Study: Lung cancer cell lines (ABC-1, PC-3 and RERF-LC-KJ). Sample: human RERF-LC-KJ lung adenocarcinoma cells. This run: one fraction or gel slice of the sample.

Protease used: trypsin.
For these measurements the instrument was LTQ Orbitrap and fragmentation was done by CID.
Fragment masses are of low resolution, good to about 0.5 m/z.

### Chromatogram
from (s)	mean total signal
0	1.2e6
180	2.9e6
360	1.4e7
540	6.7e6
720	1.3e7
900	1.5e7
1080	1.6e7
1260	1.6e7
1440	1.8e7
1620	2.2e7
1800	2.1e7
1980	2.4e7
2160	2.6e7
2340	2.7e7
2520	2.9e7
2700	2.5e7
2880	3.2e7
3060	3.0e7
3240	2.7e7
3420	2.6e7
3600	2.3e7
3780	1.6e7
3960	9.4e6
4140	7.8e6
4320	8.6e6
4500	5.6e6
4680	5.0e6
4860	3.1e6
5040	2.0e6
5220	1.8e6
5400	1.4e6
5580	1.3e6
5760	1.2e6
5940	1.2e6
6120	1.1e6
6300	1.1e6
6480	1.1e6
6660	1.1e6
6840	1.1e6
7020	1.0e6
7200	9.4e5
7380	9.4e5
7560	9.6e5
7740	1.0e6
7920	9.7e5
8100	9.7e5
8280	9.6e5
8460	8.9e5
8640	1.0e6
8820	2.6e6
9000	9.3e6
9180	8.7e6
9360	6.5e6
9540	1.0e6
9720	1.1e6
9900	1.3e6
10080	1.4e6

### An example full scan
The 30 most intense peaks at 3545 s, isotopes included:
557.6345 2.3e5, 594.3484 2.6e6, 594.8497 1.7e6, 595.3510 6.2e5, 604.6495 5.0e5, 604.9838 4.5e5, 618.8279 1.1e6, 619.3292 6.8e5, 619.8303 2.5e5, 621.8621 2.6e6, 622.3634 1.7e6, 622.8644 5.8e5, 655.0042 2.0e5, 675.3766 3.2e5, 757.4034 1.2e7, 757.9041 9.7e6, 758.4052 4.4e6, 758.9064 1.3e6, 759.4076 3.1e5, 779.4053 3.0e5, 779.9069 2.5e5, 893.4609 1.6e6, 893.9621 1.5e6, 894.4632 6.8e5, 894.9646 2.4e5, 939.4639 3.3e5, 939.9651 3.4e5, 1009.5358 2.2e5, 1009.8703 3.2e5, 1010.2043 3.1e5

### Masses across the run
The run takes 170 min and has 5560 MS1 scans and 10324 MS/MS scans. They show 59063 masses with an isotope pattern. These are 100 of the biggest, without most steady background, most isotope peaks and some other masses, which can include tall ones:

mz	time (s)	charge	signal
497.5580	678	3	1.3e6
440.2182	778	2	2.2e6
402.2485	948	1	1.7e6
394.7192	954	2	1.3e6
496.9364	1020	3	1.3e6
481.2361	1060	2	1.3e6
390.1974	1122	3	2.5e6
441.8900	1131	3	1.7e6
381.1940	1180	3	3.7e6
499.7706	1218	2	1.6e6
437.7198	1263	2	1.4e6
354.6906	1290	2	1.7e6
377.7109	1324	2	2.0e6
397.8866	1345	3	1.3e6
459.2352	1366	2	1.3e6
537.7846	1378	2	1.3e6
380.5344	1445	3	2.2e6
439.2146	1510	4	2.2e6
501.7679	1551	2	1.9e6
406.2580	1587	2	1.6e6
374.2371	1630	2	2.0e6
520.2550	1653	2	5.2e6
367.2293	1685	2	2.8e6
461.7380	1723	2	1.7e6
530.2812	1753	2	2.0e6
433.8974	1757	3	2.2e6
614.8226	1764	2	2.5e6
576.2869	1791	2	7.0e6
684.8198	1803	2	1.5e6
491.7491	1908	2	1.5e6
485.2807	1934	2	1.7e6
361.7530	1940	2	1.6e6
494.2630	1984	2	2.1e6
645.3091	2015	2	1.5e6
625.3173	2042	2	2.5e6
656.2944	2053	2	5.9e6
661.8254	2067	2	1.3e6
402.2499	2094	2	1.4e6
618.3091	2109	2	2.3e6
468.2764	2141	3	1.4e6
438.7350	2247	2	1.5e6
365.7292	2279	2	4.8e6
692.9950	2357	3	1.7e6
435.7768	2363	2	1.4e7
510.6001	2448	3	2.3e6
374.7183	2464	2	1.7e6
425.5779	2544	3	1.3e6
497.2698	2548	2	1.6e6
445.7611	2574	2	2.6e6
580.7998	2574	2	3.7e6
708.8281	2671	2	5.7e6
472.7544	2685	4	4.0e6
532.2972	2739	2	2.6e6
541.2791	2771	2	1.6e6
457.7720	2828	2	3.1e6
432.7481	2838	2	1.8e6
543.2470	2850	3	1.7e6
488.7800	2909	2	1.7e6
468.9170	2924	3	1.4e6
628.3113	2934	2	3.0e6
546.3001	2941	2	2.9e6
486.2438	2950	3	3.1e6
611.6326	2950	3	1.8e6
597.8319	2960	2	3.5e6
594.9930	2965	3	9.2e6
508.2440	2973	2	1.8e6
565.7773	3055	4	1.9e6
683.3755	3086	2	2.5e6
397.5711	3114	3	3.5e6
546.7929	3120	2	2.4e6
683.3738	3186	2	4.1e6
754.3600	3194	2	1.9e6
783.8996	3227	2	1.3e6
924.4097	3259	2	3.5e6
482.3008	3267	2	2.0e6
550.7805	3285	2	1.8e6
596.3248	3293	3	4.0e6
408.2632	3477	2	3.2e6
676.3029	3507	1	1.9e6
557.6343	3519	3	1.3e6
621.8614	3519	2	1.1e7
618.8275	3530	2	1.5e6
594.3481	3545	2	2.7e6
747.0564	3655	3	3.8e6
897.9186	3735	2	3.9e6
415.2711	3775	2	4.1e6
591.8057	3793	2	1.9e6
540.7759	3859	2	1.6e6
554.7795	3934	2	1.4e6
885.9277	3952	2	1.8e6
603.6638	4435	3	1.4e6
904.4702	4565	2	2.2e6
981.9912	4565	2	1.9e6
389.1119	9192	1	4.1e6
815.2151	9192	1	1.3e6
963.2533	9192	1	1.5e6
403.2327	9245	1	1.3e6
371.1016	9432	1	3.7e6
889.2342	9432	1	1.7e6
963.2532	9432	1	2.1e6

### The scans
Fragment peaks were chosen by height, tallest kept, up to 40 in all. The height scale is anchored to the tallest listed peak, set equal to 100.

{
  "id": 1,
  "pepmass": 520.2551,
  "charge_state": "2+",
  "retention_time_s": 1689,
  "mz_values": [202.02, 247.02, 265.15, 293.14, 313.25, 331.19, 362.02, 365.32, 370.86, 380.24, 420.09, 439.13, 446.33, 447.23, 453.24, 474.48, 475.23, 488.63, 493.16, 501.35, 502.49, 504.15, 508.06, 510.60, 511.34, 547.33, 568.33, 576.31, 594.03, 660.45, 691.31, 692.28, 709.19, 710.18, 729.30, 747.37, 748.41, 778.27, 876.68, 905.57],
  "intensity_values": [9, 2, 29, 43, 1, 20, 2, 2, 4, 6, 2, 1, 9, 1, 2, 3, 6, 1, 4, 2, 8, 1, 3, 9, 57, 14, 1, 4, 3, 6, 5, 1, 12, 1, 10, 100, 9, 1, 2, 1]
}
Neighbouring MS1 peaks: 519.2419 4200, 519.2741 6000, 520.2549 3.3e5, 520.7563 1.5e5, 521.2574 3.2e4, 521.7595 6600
Peptide matches: {"YESLTDPSK": "high"}
Source protein: Heat shock protein HSP 90-beta (HSP90AB1, P08238) (or a close relative)
Labelled peaks: 265.15 (a2) | 293.14 (b2) | 331.19 (y3) | 362.02 (b3-H2O) | 380.24 (b3) | 446.33 (y4) | 447.23 (y4 13C) | 475.23 (b4-H2O) | 493.16 (b4) | 511.34 (parent-H2O 2+) | 547.33 (y5) | 576.31 (b5-H2O) | 660.45 (y6) | 691.31 (b6-H2O) | 692.28 (b6-H2O 13C) | 709.19 (b6) | 710.18 (b6 13C) | 729.30 (y7-H2O) | 747.37 (y7) | 748.41 (y7 13C)

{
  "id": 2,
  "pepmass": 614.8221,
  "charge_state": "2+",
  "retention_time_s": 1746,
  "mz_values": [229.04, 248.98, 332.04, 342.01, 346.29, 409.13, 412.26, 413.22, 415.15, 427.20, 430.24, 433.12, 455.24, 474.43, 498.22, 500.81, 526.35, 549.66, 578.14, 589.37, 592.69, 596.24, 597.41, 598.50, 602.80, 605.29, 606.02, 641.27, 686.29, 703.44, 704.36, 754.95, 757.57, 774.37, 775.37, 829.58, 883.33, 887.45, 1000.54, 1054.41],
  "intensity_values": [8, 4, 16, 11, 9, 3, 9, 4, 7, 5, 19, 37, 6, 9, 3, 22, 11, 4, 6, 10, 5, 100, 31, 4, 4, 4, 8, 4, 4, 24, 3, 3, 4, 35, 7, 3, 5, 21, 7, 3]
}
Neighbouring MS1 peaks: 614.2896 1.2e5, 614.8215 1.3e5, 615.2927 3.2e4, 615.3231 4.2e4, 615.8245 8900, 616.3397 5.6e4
Peptide matches: {"VEIIANDQGNR": "medium", "VEILANDQGNR": "very low"}
Leucine and isoleucine cannot be told apart here.
Source protein: Endoplasmic reticulum chaperone BiP (HSPA5, P11021) (or a close relative)
Labelled peaks for the leading candidate: 229.04 (b2) | 342.01 (b3) | 346.29 (y3) | 427.20 (a4) | 455.24 (b4) | 474.43 (y4) | 500.81 (y9 2+) | 526.35 (b5) | 589.37 (y5) | 606.02 (parent-H2O 2+) | 686.29 (y6-NH3) | 703.44 (y6) | 704.36 (y6 13C) | 774.37 (y7) | 775.37 (y7 13C) | 883.33 (b8) | 887.45 (y8) | 1000.54 (y9) | 1054.41 (b10)

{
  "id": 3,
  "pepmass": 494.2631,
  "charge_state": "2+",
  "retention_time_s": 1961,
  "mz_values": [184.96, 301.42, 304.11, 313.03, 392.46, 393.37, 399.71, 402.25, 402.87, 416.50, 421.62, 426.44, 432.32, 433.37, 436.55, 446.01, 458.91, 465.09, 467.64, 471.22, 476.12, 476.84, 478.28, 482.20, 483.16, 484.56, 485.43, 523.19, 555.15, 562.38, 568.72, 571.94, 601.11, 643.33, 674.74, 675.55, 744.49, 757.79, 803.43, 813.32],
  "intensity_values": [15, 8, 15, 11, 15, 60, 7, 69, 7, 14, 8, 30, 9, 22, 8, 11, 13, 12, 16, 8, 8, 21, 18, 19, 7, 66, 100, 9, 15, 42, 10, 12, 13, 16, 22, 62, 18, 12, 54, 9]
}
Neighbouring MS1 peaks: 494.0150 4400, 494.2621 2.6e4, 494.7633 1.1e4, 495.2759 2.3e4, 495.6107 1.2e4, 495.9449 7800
Peptide matches: {"ALQLEEER": "high"}
Source protein: Ezrin (EZR, P15311)
Labelled peaks: 184.96 (b2) | 304.11 (y2) | 313.03 (b3) | 402.25 (y6 2+) | 426.44 (b4) | 433.37 (y3) | 458.91 (y7 2+) | 485.43 (parent-H2O 2+) | 562.38 (y4) | 675.55 (y5) | 803.43 (y6) | 813.32 (b7)

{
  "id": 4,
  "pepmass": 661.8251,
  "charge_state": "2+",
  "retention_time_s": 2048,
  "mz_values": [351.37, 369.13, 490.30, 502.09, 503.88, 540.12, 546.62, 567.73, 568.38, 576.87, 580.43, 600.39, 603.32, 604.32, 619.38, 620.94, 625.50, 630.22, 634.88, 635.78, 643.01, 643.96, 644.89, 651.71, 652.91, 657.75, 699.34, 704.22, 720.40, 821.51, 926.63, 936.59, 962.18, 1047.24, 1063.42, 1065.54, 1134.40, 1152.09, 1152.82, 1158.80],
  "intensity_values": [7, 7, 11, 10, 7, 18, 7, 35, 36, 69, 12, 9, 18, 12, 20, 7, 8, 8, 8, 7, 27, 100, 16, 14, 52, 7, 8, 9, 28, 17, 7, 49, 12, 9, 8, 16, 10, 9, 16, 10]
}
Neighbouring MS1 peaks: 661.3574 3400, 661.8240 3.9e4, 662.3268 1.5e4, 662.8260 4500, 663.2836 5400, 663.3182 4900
Peptide matches: {"GLSEDTTEETLK": "high"}
Source protein: Nucleolin (NCL, P19338)
Labelled peaks: 369.13 (b4-H2O) | 490.30 (y4) | 576.87 (y10 2+) | 603.32 (b6) | 619.38 (y5) | 652.91 (parent-H2O 2+) | 704.22 (b7) | 720.40 (y6) | 821.51 (y7) | 936.59 (y8) | 1063.42 (b10) | 1065.54 (y9)

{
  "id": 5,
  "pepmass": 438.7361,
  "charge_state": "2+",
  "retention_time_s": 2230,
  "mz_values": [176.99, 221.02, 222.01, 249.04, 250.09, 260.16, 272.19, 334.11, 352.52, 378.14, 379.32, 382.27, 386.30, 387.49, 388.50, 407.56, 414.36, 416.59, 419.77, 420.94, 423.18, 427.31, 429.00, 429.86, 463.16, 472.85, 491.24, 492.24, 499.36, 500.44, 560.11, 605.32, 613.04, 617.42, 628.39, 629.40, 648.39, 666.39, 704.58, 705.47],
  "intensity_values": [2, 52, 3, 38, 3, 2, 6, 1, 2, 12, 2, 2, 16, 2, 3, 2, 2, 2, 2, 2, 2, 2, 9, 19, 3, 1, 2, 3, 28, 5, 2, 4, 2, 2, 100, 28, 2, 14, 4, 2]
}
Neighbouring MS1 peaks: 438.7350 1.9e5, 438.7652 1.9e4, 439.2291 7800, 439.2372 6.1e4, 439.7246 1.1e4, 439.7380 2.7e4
Peptide matches: {"TFEINPR": "high"}
Source protein: Endoplasmin (HSP90B1, P14625) (or a close relative)
Labelled peaks: 221.02 (a2) | 249.04 (b2) | 272.19 (y2) | 378.14 (b3) | 379.32 (b3 13C) | 386.30 (y3) | 387.49 (y3 13C) | 429.86 (parent-H2O 2+) | 491.24 (b4) | 499.36 (y4) | 500.44 (y4 13C) | 605.32 (b5) | 628.39 (y5) | 629.40 (y5 13C)

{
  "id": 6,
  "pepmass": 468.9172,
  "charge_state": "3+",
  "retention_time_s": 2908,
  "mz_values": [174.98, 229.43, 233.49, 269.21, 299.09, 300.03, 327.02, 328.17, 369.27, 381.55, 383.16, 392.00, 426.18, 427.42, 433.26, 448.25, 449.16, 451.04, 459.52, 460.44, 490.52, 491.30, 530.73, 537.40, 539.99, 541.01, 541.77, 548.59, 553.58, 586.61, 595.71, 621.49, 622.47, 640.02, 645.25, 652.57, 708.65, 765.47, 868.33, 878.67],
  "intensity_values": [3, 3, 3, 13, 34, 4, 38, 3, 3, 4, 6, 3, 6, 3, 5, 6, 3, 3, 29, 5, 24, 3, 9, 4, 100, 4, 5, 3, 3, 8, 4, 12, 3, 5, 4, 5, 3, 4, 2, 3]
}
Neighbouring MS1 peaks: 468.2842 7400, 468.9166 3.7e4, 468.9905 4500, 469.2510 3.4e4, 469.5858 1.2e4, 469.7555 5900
Peptide matches: {"YYVTIIDAPGHR": "high"}
Source protein: Elongation factor 1-alpha 1 (EEF1A1, P68104) (or a close relative)
Labelled peaks: 269.21 (y5 2+) | 299.09 (a2) | 327.02 (y6 2+ or b2) | 369.27 (y3) | 383.16 (y7 2+) | 426.18 (b3) | 448.25 (y4-H2O) | 490.52 (y9 2+) | 530.73 (y10-H2O 2+) | 537.40 (y5) | 539.99 (y10 2+) | 621.49 (y11 2+) | 765.47 (y7) | 868.33 (b7) | 878.67 (y8)

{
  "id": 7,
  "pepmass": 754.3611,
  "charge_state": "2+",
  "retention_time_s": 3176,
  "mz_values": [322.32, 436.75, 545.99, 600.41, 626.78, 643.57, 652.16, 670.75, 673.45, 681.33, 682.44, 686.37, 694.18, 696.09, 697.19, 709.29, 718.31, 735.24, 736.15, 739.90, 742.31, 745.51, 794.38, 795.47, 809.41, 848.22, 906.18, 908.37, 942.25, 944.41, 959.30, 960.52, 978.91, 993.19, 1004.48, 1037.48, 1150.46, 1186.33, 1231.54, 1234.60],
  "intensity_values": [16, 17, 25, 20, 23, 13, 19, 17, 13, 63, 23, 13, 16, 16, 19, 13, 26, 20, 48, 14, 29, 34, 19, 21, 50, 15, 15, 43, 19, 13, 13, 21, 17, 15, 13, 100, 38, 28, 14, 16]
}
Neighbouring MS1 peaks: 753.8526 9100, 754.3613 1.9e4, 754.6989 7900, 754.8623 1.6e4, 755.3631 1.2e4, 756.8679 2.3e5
Peptide matches: {"AGTQIENIDEDFR": "high"}
Source protein: Alpha-actinin-4 (ACTN4, O43707)
Labelled peaks: 322.32 (y2) | 600.41 (b6) | 681.33 (y5) | 682.44 (y5 13C) | 697.19 (b7-NH3) | 745.51 (parent-H2O 2+) | 794.38 (y6) | 809.41 (b8-H2O) | 908.37 (y7) | 942.25 (b9) | 1037.48 (y8) | 1150.46 (y9) | 1186.33 (b11)

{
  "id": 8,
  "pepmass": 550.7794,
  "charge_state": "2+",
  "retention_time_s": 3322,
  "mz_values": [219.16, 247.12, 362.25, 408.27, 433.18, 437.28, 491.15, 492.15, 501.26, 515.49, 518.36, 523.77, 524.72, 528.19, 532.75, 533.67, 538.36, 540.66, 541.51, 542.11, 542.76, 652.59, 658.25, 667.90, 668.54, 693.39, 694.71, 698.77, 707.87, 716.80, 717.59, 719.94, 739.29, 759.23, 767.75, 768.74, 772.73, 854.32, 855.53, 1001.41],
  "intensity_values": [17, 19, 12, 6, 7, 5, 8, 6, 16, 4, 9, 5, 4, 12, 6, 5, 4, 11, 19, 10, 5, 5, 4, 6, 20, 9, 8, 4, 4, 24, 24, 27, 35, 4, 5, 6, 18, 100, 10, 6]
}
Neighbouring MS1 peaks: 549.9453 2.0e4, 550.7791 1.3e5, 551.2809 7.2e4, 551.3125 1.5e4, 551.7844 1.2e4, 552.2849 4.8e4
Peptide matches: {"VFDAIM(ox)NFK": "high"}
Source protein: Elongation factor 2 (EEF2, P13639)
Labelled peaks: 219.16 (a2) | 247.12 (b2) | 362.25 (b3) | 408.27 (y3) | 433.18 (b4) | 501.26 (y8 2+) | 518.36 (a5) | 528.19 (b5-H2O) | 541.51 (parent-H2O 2+) | 668.54 (y5) | 693.39 (b6) | 739.29 (y6) | 854.32 (y7) | 1001.41 (y8)

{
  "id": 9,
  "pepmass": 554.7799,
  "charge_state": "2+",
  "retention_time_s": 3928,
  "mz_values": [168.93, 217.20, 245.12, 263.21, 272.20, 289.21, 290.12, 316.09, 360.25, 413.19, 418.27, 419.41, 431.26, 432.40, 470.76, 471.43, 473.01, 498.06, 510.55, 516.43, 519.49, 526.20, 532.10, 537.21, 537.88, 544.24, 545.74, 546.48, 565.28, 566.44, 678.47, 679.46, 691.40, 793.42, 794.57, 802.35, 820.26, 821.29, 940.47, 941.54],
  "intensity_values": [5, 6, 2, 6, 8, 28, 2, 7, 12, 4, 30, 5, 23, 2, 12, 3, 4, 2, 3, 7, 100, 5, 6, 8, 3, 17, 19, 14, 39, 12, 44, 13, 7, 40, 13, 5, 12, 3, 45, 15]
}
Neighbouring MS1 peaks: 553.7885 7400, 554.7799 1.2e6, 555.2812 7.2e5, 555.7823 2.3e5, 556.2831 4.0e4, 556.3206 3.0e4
Peptide matches: {"APFDLFENR": "high"}
Source protein: Heat shock protein HSP 90-alpha (HSP90AA1, P07900)
Labelled peaks: 272.20 (y2-NH3) | 289.21 (y2) | 316.09 (b3) | 413.19 (b4-H2O) | 418.27 (y3) | 419.41 (y3 13C) | 431.26 (b4) | 432.40 (b4 13C) | 470.76 (y7 2+) | 519.49 (y8 2+) | 526.20 (b5-H2O) | 544.24 (b5) | 545.74 (parent-H2O 2+) | 565.28 (y4) | 566.44 (y4 13C) | 678.47 (y5) | 679.46 (y5 13C) | 691.40 (b6) | 793.42 (y6) | 794.57 (y6 13C) | 802.35 (b7-H2O) | 940.47 (y7) | 941.54 (y7 13C)

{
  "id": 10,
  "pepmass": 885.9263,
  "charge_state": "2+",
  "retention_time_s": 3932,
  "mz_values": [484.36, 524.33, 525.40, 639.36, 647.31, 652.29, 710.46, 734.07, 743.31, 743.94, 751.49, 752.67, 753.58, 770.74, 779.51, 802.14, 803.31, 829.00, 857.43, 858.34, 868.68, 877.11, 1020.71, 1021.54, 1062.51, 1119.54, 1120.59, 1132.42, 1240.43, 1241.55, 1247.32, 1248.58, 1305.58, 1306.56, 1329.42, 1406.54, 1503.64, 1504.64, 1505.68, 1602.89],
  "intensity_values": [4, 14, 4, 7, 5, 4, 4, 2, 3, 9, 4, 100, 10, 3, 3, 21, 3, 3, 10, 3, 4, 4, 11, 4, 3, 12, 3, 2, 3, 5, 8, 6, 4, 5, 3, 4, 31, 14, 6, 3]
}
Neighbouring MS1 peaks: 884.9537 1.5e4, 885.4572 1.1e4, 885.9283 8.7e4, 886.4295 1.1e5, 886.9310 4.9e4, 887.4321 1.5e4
Peptide matches: {"APVPTGEVYFADSFDR": "high"}
Source protein: Calnexin (CANX, P27824)
Labelled peaks: 524.33 (y4) | 525.40 (y4 13C) | 639.36 (y5) | 652.29 (b7) | 710.46 (y6) | 751.49 (b8) | 752.67 (y13 2+) | 802.14 (y14 2+) | 857.43 (y7) | 858.34 (y7 13C) | 877.11 (parent-H2O 2+) | 1020.71 (y8) | 1021.54 (y8 13C) | 1119.54 (y9) | 1120.59 (y9 13C) | 1132.42 (b11) | 1248.58 (y10) | 1305.58 (y11) | 1306.56 (a13) | 1406.54 (y12) | 1503.64 (y13) | 1504.64 (y13 13C) | 1602.89 (y14)

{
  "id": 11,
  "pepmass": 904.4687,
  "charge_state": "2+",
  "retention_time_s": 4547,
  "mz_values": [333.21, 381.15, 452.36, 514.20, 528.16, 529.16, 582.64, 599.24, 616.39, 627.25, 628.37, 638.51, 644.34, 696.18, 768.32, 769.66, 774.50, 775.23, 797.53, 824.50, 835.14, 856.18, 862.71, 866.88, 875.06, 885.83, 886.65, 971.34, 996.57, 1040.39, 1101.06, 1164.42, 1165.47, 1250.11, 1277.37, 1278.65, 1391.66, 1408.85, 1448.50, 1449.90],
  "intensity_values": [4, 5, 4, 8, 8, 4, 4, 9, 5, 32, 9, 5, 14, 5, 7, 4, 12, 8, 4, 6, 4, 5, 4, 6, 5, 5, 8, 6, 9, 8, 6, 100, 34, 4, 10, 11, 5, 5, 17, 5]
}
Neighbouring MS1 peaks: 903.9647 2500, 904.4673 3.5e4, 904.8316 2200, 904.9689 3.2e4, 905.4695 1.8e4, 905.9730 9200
Peptide matches: {"LFVGNLPADITEDEFK": "fairly high"}
Source protein: Splicing factor, proline- and glutamine-rich (SFPQ, P23246)
Labelled peaks: 514.20 (b5-NH3) | 582.64 (y10 2+) | 616.39 (a6) | 627.25 (b6-NH3) | 628.37 (b6-NH3 13C) | 644.34 (b6) | 696.18 (y12 2+) | 768.32 (y6) | 774.50 (y14 2+) | 996.57 (y8) | 1040.39 (b10) | 1164.42 (y10) | 1165.47 (y10 13C) | 1277.37 (y11) | 1391.66 (y12) | 1448.50 (y13)

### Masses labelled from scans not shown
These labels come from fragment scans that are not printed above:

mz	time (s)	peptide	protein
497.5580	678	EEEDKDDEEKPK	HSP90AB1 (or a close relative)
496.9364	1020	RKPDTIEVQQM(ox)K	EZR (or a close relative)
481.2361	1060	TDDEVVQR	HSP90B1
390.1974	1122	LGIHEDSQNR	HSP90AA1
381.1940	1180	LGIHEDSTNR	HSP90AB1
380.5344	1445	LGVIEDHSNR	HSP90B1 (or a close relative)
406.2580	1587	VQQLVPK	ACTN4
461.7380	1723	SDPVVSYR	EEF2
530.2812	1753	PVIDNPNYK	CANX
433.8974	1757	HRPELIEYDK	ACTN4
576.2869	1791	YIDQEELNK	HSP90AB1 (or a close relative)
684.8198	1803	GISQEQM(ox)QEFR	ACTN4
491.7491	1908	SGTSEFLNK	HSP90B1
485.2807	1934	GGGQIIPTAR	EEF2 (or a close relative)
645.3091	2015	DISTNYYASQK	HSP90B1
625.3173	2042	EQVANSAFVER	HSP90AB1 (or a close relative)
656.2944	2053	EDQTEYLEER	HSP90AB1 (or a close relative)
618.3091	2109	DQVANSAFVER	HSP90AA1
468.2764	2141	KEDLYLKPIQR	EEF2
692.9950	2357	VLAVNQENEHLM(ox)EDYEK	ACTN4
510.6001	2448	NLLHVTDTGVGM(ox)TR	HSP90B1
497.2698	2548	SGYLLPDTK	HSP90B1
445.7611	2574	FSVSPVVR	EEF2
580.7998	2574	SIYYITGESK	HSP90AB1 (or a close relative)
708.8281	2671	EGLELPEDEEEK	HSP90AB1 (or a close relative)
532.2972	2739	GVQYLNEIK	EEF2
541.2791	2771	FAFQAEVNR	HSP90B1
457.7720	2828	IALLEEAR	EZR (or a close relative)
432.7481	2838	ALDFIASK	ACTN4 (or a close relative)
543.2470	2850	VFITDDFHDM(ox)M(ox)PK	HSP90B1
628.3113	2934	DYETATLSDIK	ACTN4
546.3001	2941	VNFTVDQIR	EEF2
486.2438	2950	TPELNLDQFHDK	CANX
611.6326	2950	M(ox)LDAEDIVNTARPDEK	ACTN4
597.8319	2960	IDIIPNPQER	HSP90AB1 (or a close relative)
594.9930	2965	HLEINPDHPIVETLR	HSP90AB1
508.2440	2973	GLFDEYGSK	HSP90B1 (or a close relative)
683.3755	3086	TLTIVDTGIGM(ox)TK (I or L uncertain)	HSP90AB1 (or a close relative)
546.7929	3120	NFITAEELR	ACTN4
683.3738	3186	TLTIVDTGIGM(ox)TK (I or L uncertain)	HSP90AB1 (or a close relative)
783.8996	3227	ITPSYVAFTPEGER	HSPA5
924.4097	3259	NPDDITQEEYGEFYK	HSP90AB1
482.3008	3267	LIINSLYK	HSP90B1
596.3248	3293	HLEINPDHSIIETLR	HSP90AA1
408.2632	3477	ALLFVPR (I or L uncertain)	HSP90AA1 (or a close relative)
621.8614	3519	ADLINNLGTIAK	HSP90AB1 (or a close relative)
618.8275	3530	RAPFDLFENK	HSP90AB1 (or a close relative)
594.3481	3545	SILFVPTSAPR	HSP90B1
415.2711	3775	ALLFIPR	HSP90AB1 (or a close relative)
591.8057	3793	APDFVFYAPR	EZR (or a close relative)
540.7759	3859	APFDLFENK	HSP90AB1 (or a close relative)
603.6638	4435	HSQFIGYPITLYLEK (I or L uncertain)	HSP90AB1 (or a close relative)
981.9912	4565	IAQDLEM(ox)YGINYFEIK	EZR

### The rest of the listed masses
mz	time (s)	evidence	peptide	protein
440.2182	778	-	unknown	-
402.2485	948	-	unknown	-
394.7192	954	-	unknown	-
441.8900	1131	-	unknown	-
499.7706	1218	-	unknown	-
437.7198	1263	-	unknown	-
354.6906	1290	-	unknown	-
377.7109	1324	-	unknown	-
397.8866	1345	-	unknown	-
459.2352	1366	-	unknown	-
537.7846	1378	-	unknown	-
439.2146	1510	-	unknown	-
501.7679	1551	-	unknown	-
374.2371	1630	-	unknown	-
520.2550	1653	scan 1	YESLTDPSK	HSP90AB1 (or a close relative)
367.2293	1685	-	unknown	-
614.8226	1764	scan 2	VEIIANDQGNR (I or L uncertain)	HSPA5 (or a close relative)
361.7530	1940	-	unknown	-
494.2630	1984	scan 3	ALQLEEER	EZR
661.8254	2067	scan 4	GLSEDTTEETLK	NCL
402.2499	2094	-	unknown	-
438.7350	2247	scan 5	TFEINPR	HSP90B1 (or a close relative)
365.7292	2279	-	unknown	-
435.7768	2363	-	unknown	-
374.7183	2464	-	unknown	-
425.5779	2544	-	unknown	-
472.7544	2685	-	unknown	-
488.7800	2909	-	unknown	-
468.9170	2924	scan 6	YYVTIIDAPGHR	EEF1A1 (or a close relative)
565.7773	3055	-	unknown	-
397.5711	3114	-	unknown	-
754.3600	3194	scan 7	AGTQIENIDEDFR	ACTN4
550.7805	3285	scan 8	VFDAIM(ox)NFK	EEF2
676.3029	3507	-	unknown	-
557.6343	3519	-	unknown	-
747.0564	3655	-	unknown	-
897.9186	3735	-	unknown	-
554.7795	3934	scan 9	APFDLFENR	HSP90AA1
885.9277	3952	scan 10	APVPTGEVYFADSFDR	CANX
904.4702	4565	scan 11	LFVGNLPADITEDEFK	SFPQ
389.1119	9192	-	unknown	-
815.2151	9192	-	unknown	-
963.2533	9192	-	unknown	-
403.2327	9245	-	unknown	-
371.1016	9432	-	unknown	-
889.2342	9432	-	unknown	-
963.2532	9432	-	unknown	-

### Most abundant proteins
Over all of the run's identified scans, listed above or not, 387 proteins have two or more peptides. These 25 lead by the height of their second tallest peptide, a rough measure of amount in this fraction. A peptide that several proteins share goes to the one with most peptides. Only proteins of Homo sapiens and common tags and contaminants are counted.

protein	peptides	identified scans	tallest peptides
Heat shock protein HSP 90-beta (HSP90AB1, P08238)	41	122	1.2e7 1.1e7 9.2e6
Heat shock protein HSP 90-alpha (HSP90AA1, P07900)	20	60	4.0e6 3.3e6 3.2e6
Elongation factor 2 (EEF2, P13639)	32	59	2.9e6 2.9e6 2.6e6
Alpha-actinin-4 (ACTN4, O43707)	53	95	3.0e6 2.4e6 2.2e6
Endoplasmin (HSP90B1, P14625)	32	56	2.7e6 2.3e6 2.2e6
Endoplasmic reticulum chaperone BiP (HSPA5, P11021)	30	56	2.5e6 2.3e6 2.1e6
Ezrin (EZR, P15311)	21	44	3.1e6 2.1e6 1.9e6
Calnexin (CANX, P27824)	26	51	3.1e6 2.0e6 1.8e6
Elongation factor 1-alpha 1 (EEF1A1, P68104) (or a close relative)	14	18	1.8e6 1.5e6 1.4e6
Nucleolin (NCL, P19338)	20	29	1.6e6 1.4e6 1.3e6
Trypsin (P00761, Sus scrofa), a common contaminant	7	16	8.5e6 1.3e6 1.2e6
Splicing factor, proline- and glutamine-rich (SFPQ, P23246)	21	35	2.2e6 1.2e6 1.1e6
Heat shock cognate 71 kDa protein (HSPA8, P11142)	21	35	1.1e6 1.1e6 9.4e5
Glycogen phosphorylase, liver form (PYGL, P06737)	28	32	1.0e6 9.6e5 6.3e5
Transitional endoplasmic reticulum ATPase (VCP, P55072)	24	36	1.2e6 9.5e5 8.4e5
Neutral alpha-glucosidase AB (GANAB, Q14697)	27	34	1.1e6 8.9e5 6.9e5
Transcription intermediary factor 1-beta (TRIM28, Q13263)	25	42	8.9e5 8.8e5 5.5e5
Integrin beta-1 (ITGB1, P05556)	13	15	8.5e5 7.2e5 6.8e5
Importin subunit beta-1 (KPNB1, Q14974)	23	34	8.5e5 6.2e5 5.2e5
X-ray repair cross-complementing protein 5 (XRCC5, P13010)	13	17	6.8e5 6.1e5 4.9e5
Gelsolin (GSN, P06396)	24	29	6.3e5 5.9e5 5.5e5
Caprin-1 (CAPRIN1, Q14444)	9	11	6.8e5 5.9e5 3.5e5
C-1-tetrahydrofolate synthase, cytoplasmic (MTHFD1, P11586)	34	39	6.2e5 5.8e5 5.3e5
Catenin alpha-1 (CTNNA1, P35221)	27	34	5.6e5 5.4e5 3.5e5
Coatomer subunit gamma-1 (COPG1, Q9Y678)	21	25	5.7e5 5.4e5 5.2e5